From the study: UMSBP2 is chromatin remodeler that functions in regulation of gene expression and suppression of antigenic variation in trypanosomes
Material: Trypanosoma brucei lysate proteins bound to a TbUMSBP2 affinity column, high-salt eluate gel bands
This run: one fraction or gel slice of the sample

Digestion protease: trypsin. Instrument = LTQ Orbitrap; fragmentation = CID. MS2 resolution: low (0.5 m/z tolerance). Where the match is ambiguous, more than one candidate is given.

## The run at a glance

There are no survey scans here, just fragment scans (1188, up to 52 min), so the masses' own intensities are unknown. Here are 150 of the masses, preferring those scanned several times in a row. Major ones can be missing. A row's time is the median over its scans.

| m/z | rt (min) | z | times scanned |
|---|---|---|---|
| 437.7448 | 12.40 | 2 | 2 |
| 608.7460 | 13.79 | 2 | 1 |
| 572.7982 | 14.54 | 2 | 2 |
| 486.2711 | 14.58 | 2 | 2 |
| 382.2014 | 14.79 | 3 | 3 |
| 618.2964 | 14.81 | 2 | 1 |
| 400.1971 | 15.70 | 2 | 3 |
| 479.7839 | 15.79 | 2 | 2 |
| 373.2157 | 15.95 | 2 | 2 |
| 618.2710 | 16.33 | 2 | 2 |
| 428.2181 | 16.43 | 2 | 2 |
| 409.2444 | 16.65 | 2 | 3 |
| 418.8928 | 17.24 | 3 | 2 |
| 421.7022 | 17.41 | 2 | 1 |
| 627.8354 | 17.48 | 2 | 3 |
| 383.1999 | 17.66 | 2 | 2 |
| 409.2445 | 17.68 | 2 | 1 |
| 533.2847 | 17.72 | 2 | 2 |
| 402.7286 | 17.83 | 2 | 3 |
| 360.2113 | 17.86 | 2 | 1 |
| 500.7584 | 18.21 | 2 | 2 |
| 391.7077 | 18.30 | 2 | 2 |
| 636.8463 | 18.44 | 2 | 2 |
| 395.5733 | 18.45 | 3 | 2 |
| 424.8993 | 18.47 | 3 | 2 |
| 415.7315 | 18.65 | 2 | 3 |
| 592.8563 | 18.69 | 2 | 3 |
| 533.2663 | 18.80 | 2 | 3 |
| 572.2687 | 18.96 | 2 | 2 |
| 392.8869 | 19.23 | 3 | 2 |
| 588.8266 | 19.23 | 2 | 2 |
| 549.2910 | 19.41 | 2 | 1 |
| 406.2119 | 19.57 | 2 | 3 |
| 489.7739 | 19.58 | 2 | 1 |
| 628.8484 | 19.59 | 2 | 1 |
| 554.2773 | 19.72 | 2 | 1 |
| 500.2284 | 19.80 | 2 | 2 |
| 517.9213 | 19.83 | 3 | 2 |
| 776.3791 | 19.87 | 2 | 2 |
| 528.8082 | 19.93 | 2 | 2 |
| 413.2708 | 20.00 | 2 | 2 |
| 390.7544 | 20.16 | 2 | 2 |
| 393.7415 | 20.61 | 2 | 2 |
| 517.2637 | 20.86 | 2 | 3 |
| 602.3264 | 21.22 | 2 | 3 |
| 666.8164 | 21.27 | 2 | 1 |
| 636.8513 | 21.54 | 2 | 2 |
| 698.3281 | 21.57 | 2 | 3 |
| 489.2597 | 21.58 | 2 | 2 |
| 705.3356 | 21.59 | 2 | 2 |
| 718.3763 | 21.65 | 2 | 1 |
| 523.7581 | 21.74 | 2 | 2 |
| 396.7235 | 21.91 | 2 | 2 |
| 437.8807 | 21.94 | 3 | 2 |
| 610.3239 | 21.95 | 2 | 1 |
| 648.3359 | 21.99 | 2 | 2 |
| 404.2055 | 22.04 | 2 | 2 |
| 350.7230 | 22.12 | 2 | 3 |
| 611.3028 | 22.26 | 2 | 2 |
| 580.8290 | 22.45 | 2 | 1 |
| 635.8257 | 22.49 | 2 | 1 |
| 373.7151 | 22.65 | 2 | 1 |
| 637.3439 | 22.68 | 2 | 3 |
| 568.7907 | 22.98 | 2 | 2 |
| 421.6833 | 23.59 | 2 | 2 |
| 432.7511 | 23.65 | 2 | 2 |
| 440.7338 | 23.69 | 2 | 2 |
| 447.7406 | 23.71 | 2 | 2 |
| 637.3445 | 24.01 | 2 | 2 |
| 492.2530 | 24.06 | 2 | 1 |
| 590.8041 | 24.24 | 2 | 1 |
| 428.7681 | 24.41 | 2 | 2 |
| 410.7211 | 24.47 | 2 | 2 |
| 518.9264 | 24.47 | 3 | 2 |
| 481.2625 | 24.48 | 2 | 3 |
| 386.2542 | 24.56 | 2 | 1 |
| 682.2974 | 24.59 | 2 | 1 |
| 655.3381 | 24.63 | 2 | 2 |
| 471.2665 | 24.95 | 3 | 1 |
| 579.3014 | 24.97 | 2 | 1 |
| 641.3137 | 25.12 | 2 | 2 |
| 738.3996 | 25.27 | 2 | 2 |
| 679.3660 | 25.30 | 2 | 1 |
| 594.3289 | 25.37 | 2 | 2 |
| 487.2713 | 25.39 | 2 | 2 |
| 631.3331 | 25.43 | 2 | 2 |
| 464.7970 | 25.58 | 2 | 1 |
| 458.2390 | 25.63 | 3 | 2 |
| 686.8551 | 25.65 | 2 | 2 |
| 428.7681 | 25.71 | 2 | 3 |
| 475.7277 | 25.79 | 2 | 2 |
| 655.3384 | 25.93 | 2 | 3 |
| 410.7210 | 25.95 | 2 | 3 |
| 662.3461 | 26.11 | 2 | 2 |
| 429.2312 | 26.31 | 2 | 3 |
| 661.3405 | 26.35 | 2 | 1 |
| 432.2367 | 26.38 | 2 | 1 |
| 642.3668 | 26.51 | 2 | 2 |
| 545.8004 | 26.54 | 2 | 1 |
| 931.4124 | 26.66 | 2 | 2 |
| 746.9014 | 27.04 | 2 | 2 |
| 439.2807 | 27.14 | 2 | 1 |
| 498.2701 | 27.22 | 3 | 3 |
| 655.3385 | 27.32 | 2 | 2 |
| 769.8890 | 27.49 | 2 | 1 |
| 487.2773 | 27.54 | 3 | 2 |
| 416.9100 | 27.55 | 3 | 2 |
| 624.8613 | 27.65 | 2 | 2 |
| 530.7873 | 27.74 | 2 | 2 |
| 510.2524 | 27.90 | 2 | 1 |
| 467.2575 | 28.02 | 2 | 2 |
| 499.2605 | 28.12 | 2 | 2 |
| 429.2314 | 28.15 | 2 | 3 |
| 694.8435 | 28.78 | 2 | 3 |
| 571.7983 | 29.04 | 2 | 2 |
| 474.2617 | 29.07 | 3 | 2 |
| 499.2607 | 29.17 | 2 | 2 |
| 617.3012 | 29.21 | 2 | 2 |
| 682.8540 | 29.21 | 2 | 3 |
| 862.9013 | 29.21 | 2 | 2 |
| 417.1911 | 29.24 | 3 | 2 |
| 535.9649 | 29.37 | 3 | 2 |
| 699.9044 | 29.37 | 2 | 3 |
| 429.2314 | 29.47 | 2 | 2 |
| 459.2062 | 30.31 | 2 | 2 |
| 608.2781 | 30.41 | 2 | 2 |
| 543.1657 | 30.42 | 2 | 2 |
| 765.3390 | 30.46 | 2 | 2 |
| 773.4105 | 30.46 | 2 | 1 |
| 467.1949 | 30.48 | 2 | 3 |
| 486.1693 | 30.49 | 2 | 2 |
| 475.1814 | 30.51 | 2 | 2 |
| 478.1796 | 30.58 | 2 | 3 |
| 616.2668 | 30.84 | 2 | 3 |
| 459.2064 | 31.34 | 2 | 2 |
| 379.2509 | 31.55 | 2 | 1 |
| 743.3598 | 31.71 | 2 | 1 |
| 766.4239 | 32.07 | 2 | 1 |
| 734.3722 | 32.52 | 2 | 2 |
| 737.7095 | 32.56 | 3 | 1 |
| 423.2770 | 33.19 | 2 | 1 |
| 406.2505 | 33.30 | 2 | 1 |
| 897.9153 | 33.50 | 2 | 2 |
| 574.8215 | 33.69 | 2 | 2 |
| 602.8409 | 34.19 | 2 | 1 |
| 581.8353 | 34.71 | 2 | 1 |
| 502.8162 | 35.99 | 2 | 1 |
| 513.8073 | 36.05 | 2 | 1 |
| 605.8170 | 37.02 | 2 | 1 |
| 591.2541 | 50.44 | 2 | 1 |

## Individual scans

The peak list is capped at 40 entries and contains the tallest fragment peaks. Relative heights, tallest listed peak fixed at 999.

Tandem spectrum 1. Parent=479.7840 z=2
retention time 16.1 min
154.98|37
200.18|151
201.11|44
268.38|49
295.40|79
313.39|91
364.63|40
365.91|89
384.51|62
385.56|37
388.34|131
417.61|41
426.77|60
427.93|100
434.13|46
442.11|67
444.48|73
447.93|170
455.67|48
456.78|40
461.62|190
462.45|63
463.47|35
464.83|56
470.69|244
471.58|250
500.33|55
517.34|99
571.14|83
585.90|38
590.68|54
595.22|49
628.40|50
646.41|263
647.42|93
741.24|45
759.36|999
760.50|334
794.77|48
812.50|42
Identified fragments:
388.34 → y4
517.34 → y5
646.41 → y6
759.36 → y7
444.48 → y8²⁺
200.18 → b2
313.39 → b3
442.11 → b4
571.14 → b5
812.50 → b8
500.33 → y5-NH3
628.40 → y6-H2O
295.40 → b3-H2O
470.69 → prec-H2O²⁺
647.42 → y6+i
760.50 → y7+i
Possible identities:
* AKLEEVAAK, 0.99
Protein: Arginine kinase (Tb09.160.4590, Q38EU9)

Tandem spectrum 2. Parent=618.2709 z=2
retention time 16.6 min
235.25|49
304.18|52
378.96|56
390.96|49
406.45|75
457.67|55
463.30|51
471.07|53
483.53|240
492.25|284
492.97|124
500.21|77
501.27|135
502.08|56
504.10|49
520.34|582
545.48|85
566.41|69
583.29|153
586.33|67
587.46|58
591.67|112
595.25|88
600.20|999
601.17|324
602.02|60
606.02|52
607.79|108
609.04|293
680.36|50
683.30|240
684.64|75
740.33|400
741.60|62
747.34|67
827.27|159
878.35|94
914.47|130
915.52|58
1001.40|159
Identified fragments:
406.45 → y4
463.30 → y5
520.34 → y6
683.30 → y7
740.33 → y8
827.27 → y9
914.47 → y10
457.67 → y10²⁺
1001.40 → y11
501.27 → y11²⁺
235.25 → b2
492.25 → y11-H2O²⁺
304.18 → b3-H2O
390.96 → b4-H2O
609.04 → prec-H2O²⁺
915.52 → y10+i
Possible identities:
* FSSSSGYGGGSSR, 0.99
Protein: Keratin, type I cytoskeletal 9 (KRT9, P35527, Homo sapiens) (or a close relative), a common contaminant

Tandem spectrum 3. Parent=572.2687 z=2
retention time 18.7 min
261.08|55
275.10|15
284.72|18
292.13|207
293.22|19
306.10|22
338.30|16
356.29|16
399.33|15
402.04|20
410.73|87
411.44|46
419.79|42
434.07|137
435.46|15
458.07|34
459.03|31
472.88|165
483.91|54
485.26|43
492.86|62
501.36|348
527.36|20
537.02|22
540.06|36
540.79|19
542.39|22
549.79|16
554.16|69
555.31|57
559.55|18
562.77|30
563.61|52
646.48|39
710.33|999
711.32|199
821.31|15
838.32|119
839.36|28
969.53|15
Identified fragments:
485.26 → y3
710.33 → y5
838.32 → y6
419.79 → y6²⁺
501.36 → y7²⁺
537.02 → y8²⁺
306.10 → b3
434.07 → b4
711.32 → y5+i
839.36 → y6+i
Possible identities:
* AAYQPQM[+15.9949]YR, 0.99
Protein: pyruvate dehydrogenase (acetyl-transferring) (Tb10.389.0890, Q388X3)

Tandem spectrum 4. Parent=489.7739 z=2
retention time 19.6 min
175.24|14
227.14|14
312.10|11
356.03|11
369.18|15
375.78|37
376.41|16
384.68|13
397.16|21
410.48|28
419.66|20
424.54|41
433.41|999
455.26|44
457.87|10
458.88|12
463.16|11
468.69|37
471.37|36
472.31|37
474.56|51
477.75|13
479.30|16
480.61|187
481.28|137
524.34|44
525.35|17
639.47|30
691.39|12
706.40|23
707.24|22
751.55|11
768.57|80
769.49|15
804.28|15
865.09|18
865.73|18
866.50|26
Identified fragments:
524.34 → y4
639.47 → y5
768.57 → y6
433.41 → y7²⁺
455.26 → b4
375.78 → y6-H2O²⁺
480.61 → prec-H2O²⁺
525.35 → y4+i
769.49 → y6+i
Possible identities:
* IPEDHVLR, 0.99
Protein: Nucleolar RNA-binding protein (Tb08.12O16.330, Q57YF5)

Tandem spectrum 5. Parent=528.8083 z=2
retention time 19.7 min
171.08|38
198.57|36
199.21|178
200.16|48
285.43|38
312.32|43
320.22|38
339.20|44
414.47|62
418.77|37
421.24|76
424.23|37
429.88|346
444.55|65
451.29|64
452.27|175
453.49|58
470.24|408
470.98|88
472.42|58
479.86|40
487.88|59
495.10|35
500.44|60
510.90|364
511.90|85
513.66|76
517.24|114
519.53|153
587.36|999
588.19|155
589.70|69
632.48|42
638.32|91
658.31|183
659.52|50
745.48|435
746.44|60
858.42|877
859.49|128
Identified fragments:
587.36 → y7
658.31 → y8
745.48 → y9
858.42 → y10
429.88 → y10²⁺
199.21 → b2
312.32 → b3
470.24 → b5
638.32 → b7
452.27 → b5-H2O
171.08 → a2
519.53 → prec-H2O²⁺
588.19 → y7+i
746.44 → y9+i
859.49 → y10+i
Possible identities:
* VVISAPASGGAK, 0.90
Protein: Glyceraldehyde-3-phosphate dehydrogenase, glycosomal (P22512)

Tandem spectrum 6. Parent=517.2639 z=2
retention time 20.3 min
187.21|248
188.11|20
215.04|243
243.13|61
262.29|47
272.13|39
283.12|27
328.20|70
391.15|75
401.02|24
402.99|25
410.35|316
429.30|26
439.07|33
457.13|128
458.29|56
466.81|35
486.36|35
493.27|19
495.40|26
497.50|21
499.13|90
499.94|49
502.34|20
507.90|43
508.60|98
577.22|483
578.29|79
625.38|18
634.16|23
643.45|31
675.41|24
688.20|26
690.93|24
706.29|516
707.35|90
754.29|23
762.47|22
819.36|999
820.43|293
Identified fragments:
391.15 → y3
577.22 → y5
706.29 → y6
819.36 → y7
410.35 → y7²⁺
466.81 → y8²⁺
215.04 → b2
328.20 → b3
457.13 → b4
643.45 → b6
688.20 → y6-H2O
625.38 → b6-H2O
754.29 → b7-H2O
187.21 → a2
429.30 → a4
486.36 → a5
578.29 → y5+i
707.35 → y6+i
820.43 → y7+i
Possible identities:
* TLLEGEESR, 0.99
Protein: Keratin, type II cytoskeletal 1 (KRT1, P04264, Homo sapiens) (or a close relative), a common contaminant

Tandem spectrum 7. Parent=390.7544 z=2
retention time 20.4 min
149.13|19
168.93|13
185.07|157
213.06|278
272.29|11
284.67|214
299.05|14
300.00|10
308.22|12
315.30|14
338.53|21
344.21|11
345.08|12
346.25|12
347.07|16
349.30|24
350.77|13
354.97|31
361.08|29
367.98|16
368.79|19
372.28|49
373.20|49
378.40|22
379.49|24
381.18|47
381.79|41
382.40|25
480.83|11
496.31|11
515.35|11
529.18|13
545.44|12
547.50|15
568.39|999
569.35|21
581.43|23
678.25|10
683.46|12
Identified fragments:
372.28 → y3
568.39 → y5
284.67 → y5²⁺
213.06 → b2
185.07 → a2
381.79 → prec-H2O²⁺
569.35 → y5+i
Possible identities:
* VLPVPQK, 0.55
Protein: Beta-casein (CSN2, P02666, Bos taurus), a common contaminant, if the peptide is right

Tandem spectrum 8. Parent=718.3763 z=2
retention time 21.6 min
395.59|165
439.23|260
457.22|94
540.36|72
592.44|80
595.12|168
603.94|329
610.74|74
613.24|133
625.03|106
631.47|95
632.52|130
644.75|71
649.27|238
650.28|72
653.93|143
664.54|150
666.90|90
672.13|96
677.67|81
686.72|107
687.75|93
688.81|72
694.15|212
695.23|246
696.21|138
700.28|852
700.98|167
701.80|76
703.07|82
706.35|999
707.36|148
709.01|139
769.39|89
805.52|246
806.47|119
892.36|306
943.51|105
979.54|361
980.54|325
Identified fragments:
592.44 → y6
649.27 → y7
706.35 → y8
805.52 → y9
892.36 → y10
979.54 → y11
603.94 → y14²⁺
632.52 → y15²⁺
457.22 → b6
439.23 → b6-H2O
613.24 → b8-H2O
769.39 → b10-H2O
631.47 → b8 or y7-H2O
650.28 → y7+i
707.36 → y8+i
806.47 → y9+i
Possible identities:
* ATGGGLSSVGGGSSTIK, 0.99
Protein: Keratin, type II cytoskeletal 6B (KRT6B, P04259, Homo sapiens) (or a close relative), a common contaminant

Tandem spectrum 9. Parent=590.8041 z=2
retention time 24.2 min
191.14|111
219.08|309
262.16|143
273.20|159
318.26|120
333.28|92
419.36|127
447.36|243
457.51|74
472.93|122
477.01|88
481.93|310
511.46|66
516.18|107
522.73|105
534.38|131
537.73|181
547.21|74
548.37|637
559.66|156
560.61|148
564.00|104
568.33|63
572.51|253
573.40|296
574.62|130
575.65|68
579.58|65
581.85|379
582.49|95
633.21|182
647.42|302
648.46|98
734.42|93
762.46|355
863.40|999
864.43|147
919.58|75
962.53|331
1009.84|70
Identified fragments:
262.16 → y2
333.28 → y3
447.36 → y4
548.37 → y5
647.42 → y6
762.46 → y7
863.40 → y8
962.53 → y9
481.93 → y9²⁺
219.08 → b2
318.26 → b3
419.36 → b4
534.38 → b5
633.21 → b6
734.42 → b7
919.58 → b9
472.93 → y9-H2O²⁺
516.18 → b5-H2O
191.14 → a2
581.85 → prec-H2O²⁺
648.46 → y6+i
864.43 → y8+i
Possible identities:
* AFVTDVTNASR, 0.99
Protein: Glycerol kinase, glycosomal (GK, Q9NJP9)

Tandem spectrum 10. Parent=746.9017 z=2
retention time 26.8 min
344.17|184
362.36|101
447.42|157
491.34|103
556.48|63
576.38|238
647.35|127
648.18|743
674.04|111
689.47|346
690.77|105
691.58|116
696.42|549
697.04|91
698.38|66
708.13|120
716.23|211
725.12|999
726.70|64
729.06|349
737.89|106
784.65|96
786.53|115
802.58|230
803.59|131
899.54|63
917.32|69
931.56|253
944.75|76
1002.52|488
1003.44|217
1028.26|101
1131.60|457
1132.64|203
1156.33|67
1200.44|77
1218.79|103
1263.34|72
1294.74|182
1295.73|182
Identified fragments:
447.42 → y4
576.38 → y5
689.47 → y6
802.58 → y7
931.56 → y8
1002.52 → y9
1131.60 → y10
1294.74 → y11
648.18 → y11²⁺
696.42 → y12²⁺
362.36 → b3
491.34 → b4
917.32 → b8
674.04 → b12²⁺
344.17 → b3-H2O
899.54 → b8-H2O
737.89 → prec-H2O²⁺
803.59 → y7+i
1003.44 → y9+i
1132.64 → y10+i
1295.73 → y11+i
Possible identities:
* TPYEAELIETAKK, 0.99
Protein: Fructose-bisphosphate aldolase, glycosomal (ALD, P07752)

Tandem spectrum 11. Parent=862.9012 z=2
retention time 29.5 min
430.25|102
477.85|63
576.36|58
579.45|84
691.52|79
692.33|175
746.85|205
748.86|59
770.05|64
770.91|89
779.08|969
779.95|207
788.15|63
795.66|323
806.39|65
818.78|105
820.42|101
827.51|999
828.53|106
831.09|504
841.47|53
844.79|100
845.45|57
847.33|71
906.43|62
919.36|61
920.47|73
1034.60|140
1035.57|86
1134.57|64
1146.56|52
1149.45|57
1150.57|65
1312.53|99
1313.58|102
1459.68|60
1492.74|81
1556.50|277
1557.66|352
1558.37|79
Identified fragments:
579.45 → y5
692.33 → y6
820.42 → y7
919.36 → y8
1034.60 → y9
1149.45 → y10
1312.53 → y11
1459.68 → y12
1556.50 → y13
779.08 → y13²⁺
827.51 → y14²⁺
576.36 → b5
691.52 → b6
806.39 → b7
1146.56 → b10
770.05 → y13-H2O²⁺
788.15 → b7-H2O
1035.57 → y9+i
1313.58 → y11+i
Possible identities:
* APPM[+15.9949]YDDVQLTAEMK, 0.99
Protein: La protein (Tb10.70.5360, Q38C07)

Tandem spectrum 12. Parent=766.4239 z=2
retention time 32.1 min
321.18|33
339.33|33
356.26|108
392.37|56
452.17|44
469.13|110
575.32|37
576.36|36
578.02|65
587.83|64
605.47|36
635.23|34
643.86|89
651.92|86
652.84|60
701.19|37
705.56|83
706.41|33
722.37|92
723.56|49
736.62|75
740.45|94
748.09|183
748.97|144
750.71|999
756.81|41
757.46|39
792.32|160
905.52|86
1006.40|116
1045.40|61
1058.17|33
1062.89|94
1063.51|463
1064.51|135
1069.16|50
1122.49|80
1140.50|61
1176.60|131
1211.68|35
Identified fragments:
321.18 → y3
392.37 → y4
705.56 → y7
792.32 → y8
905.52 → y9
1006.40 → y10
1063.51 → y11
1176.60 → y12
356.26 → b3
469.13 → b4
740.45 → b7
1140.50 → b11
1211.68 → b12
1045.40 → y11-H2O
643.86 → y13-H2O²⁺
452.17 → b4-NH3
722.37 → b7-H2O
1122.49 → b11-H2O
757.46 → prec-H2O²⁺
706.41 → y7+i
723.56 → b7-H2O+i
1064.51 → y11+i
Possible identities:
* INQIGTISEAIASSK, 0.99
Protein: phosphopyruvate hydratase (Tb10.70.4740, Q38BV6)

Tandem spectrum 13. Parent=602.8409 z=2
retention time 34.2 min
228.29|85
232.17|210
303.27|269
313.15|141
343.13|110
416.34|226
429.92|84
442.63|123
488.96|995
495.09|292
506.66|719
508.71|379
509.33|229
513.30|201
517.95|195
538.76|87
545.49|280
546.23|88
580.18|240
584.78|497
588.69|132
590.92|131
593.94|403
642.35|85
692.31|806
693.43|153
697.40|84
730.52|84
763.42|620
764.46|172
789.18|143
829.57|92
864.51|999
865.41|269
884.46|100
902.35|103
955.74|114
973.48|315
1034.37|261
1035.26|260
Identified fragments:
232.17 → y2
303.27 → y3
416.34 → y4
545.49 → y5
692.31 → y6
763.42 → y7
864.51 → y8
1034.37 → y10
517.95 → y10²⁺
228.29 → b3
513.30 → b6
902.35 → b9
973.48 → b10
642.35 → b7-H2O
884.46 → b9-H2O
313.15 → a4
593.94 → prec-H2O²⁺
693.43 → y6+i
764.46 → y7+i
865.41 → y8+i
Possible identities:
* AVGLTAFELAGR, 0.99
Protein: RESC1/2 CYTH-like domain-containing protein (Tb07.22O10.680, Q57XL7)

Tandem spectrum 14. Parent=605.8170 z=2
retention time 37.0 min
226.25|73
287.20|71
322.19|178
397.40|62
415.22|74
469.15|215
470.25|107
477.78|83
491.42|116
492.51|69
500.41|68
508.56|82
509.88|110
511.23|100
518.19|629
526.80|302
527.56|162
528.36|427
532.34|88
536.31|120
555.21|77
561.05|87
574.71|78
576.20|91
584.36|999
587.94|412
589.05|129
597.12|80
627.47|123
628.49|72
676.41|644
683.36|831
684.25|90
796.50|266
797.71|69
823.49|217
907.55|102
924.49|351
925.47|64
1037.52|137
Identified fragments:
322.19 → y2
469.15 → y3
584.36 → y4
683.36 → y5
796.50 → y6
924.49 → y7
526.80 → y8²⁺
287.20 → b3
415.22 → b4
528.36 → b5
627.47 → b6
907.55 → y7-NH3
397.40 → b4-H2O
511.23 → b5-NH3
500.41 → a5
684.25 → y5+i
925.47 → y7+i
Possible identities:
* SAQQLVDFFR, 0.99
Protein: RNA-binding protein, putative (Tb09.211.0560, Q38EA2)

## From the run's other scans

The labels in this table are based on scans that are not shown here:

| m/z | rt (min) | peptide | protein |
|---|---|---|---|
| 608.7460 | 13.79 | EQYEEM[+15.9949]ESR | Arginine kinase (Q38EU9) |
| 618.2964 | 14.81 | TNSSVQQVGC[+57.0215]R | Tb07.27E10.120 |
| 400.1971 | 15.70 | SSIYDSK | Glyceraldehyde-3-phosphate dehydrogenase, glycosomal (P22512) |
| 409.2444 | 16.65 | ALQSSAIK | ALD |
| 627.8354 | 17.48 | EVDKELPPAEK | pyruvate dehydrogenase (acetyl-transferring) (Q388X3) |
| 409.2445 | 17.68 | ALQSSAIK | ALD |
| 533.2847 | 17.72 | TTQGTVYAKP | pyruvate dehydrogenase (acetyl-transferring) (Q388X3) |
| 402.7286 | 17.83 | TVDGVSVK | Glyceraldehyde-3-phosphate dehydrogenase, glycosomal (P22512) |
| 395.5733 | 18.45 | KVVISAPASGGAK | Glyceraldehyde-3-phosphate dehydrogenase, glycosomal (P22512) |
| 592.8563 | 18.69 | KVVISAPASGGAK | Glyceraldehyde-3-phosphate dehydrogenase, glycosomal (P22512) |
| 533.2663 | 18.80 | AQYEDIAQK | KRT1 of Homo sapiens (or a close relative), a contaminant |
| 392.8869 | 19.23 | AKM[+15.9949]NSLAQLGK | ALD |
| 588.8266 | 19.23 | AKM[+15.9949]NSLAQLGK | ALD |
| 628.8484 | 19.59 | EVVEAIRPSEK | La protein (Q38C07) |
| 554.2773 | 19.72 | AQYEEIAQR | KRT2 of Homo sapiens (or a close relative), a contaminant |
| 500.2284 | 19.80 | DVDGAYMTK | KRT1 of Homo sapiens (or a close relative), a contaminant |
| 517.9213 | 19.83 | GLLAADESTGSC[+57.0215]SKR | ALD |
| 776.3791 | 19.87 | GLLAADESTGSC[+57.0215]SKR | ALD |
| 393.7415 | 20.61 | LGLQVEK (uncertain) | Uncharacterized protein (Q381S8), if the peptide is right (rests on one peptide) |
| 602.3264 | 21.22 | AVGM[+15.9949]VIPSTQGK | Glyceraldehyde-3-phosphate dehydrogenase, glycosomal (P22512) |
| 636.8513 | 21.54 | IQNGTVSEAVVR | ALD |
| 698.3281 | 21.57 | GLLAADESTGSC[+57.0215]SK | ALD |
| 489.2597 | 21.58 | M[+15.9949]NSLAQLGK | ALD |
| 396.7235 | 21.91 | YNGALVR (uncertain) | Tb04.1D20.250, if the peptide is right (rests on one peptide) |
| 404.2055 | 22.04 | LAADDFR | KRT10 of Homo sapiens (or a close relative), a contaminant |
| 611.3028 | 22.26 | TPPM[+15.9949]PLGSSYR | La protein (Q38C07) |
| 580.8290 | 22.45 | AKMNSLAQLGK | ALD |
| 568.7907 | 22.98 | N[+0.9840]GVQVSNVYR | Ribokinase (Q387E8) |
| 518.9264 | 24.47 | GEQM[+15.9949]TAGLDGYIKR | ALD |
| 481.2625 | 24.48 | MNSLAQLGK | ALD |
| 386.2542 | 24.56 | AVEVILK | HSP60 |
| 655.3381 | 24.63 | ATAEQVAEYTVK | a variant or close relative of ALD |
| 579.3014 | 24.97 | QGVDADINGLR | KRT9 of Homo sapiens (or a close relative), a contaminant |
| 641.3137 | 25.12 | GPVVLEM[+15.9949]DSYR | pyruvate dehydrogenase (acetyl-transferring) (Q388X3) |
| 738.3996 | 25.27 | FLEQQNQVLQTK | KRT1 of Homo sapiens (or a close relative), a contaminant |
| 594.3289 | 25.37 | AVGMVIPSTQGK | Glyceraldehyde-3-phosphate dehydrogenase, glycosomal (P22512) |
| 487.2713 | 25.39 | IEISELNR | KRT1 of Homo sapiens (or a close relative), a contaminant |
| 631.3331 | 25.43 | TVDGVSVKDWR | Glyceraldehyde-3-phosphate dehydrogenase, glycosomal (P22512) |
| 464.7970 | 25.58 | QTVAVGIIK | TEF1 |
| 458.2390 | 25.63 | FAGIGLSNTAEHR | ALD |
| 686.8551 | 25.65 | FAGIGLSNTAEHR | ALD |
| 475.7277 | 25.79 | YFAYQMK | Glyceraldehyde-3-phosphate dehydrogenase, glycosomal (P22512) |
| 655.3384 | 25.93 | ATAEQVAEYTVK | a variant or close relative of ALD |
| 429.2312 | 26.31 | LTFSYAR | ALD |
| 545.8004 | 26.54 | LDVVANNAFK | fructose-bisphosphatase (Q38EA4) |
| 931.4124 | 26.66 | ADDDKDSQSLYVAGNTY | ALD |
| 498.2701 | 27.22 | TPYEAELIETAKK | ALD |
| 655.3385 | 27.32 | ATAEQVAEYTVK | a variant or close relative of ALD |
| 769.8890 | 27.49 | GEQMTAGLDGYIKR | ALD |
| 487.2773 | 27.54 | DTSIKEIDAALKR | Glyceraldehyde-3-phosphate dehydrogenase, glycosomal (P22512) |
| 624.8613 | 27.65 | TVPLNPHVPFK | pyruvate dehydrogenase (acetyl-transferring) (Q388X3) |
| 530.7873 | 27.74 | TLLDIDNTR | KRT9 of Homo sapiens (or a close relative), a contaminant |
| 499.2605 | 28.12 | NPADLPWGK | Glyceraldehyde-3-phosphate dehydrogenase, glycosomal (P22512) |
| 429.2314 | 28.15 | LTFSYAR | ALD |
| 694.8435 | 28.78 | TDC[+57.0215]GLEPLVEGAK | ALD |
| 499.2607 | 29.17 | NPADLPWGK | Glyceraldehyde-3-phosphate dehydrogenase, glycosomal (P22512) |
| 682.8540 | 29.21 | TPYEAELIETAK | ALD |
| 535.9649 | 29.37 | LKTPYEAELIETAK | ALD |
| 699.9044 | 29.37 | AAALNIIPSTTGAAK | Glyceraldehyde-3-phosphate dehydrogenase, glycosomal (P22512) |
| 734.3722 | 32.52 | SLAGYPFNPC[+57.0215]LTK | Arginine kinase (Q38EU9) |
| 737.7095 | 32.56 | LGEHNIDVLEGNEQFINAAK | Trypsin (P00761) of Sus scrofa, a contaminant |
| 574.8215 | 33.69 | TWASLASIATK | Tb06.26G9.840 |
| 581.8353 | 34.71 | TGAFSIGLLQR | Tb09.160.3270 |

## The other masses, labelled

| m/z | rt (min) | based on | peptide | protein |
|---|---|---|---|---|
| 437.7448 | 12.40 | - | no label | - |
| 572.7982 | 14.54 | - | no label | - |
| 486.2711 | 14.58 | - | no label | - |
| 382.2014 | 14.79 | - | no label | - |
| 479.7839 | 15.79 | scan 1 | AKLEEVAAK | Arginine kinase (Q38EU9) |
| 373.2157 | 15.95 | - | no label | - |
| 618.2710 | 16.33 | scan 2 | FSSSSGYGGGSSR | KRT9 of Homo sapiens (or a close relative), a contaminant |
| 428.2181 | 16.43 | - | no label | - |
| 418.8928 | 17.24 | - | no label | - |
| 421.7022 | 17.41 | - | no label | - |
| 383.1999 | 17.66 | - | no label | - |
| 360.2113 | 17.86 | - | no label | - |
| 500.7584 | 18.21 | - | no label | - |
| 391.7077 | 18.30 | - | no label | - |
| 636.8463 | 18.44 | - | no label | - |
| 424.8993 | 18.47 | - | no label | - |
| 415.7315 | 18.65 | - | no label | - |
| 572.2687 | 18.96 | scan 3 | AAYQPQM[+15.9949]YR | pyruvate dehydrogenase (acetyl-transferring) (Q388X3) |
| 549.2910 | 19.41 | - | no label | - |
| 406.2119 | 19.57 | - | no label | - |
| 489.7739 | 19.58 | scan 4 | IPEDHVLR | Tb08.12O16.330 |
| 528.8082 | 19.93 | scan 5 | VVISAPASGGAK | Glyceraldehyde-3-phosphate dehydrogenase, glycosomal (P22512) |
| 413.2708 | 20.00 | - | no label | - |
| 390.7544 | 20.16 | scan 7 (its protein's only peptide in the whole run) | VLPVPQK (uncertain) | CSN2 of Bos taurus, a contaminant, if the peptide is right (rests on one peptide) |
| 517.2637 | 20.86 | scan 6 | TLLEGEESR | KRT1 of Homo sapiens (or a close relative), a contaminant |
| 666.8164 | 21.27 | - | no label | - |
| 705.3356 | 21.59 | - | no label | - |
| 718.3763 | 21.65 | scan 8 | ATGGGLSSVGGGSSTIK | KRT6B of Homo sapiens (or a close relative), a contaminant |
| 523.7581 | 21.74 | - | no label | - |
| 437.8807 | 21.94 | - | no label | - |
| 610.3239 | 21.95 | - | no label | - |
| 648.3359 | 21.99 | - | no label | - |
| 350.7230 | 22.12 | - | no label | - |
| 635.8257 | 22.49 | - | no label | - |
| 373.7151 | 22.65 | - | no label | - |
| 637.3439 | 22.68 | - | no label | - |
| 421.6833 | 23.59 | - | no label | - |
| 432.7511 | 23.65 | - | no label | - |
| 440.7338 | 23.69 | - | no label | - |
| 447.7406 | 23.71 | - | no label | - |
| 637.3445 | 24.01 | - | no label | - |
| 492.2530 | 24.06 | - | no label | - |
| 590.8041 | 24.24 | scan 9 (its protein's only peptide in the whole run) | AFVTDVTNASR | GK (rests on one peptide) |
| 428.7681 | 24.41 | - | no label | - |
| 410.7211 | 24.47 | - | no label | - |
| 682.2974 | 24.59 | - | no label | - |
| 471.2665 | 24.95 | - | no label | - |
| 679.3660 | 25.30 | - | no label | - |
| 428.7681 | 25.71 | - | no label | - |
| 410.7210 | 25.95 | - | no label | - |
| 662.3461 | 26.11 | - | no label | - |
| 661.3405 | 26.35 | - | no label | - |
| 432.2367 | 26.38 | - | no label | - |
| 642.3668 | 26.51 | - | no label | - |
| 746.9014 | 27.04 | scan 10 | TPYEAELIETAKK | ALD |
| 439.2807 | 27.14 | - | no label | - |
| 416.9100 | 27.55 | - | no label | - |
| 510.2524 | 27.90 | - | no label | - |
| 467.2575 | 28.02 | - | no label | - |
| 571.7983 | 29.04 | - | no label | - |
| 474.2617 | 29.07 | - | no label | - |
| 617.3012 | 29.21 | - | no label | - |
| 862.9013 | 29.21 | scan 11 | APPM[+15.9949]YDDVQLTAEMK | La protein (Q38C07) |
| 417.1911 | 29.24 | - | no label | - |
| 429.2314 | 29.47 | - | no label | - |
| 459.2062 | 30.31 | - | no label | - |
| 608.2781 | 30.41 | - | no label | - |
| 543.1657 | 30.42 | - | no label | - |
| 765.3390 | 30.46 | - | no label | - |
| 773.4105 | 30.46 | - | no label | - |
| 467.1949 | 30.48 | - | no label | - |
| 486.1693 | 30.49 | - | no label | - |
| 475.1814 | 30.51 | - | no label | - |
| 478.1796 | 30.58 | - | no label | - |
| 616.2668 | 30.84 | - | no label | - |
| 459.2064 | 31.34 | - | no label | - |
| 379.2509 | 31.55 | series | probably an ethoxylated polymer, in a series with steps of C2H4O | - |
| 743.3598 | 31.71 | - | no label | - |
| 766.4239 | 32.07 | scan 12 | INQIGTISEAIASSK | phosphopyruvate hydratase (Q38BV6) |
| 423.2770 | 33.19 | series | probably an ethoxylated polymer, in a series with steps of C2H4O | - |
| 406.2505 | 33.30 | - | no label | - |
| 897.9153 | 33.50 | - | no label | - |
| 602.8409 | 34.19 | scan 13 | AVGLTAFELAGR | Tb07.22O10.680 |
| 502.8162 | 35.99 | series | probably an ethoxylated polymer, in a series with steps of C2H4O | - |
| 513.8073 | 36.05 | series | probably an ethoxylated polymer, in a series with steps of C2H4O | - |
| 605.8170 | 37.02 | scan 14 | SAQQLVDFFR | RNA-binding protein, putative (Q38EA2) |
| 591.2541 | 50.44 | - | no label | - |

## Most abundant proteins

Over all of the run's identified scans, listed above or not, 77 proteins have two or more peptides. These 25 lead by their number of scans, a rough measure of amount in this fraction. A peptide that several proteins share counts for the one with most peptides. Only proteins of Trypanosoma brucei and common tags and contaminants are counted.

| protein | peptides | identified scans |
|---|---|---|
| Fructose-bisphosphate aldolase, glycosomal (ALD, P07752) | 23 | 90 |
| Glyceraldehyde-3-phosphate dehydrogenase, glycosomal (P22512) | 17 | 46 |
| Keratin, type II cytoskeletal 1 (KRT1, P04264, Homo sapiens), a common contaminant | 21 | 33 |
| pyruvate dehydrogenase (acetyl-transferring) (Tb10.389.0890, Q388X3) | 13 | 24 |
| Keratin, type I cytoskeletal 10 (KRT10, P13645, Homo sapiens), a common contaminant | 18 | 20 |
| Trypsin (P00761, Sus scrofa), a common contaminant | 3 | 20 |
| Keratin, type I cytoskeletal 9 (KRT9, P35527, Homo sapiens), a common contaminant | 9 | 16 |
| Arginine kinase (Tb09.160.4590, Q38EU9) | 10 | 15 |
| La protein (Tb10.70.5360, Q38C07) | 7 | 13 |
| Keratin, type II cytoskeletal 2 epidermal (KRT2, P35908, Homo sapiens), a common contaminant | 10 | 12 |
| Protein phosphatase 2C, putative (Tb11.03.0390, Q387H4) | 8 | 10 |
| Keratin, type II cytoskeletal 6A (KRT6A, P02538, Homo sapiens), a common contaminant | 8 | 8 |
| Arginine N-methyltransferase, putative (Tb10.70.3860, Q38BP3) | 8 | 8 |
| Elongation factor 1-alpha 1 (TEF1, P86934) | 7 | 8 |
| Elongation factor 2 (Tb10.70.2650, Q38BE4) | 7 | 8 |
| glutamine synthetase (Tb07.27E10.120, Q57ZJ2) | 7 | 8 |
| Asparagine synthetase a, putative (Tb07.27M11.260, Q57WT9) | 6 | 8 |
| fructose-bisphosphatase (Tb09.211.0540, Q38EA4) | 6 | 8 |
| Chaperonin HSP60, mitochondrial (HSP60, Q37683) | 7 | 7 |
| Uncharacterized protein (Tb10.61.1970, Q388D4) | 6 | 7 |
| Glycerol-3-phosphate dehydrogenase [NAD(+)], glycosomal (GPD, P90593) | 5 | 7 |
| Nucleoside hydrolase, putative (Tb07.26A24.720, Q57X73) | 5 | 7 |
| Ribokinase (Tb11.03.0090, Q387E8) | 4 | 7 |
| Beta-lactoglobulin (LGB, P02754, Bos taurus), a common contaminant | 5 | 6 |
| Heat shock 70 kDa protein 4 (P11145) | 5 | 5 |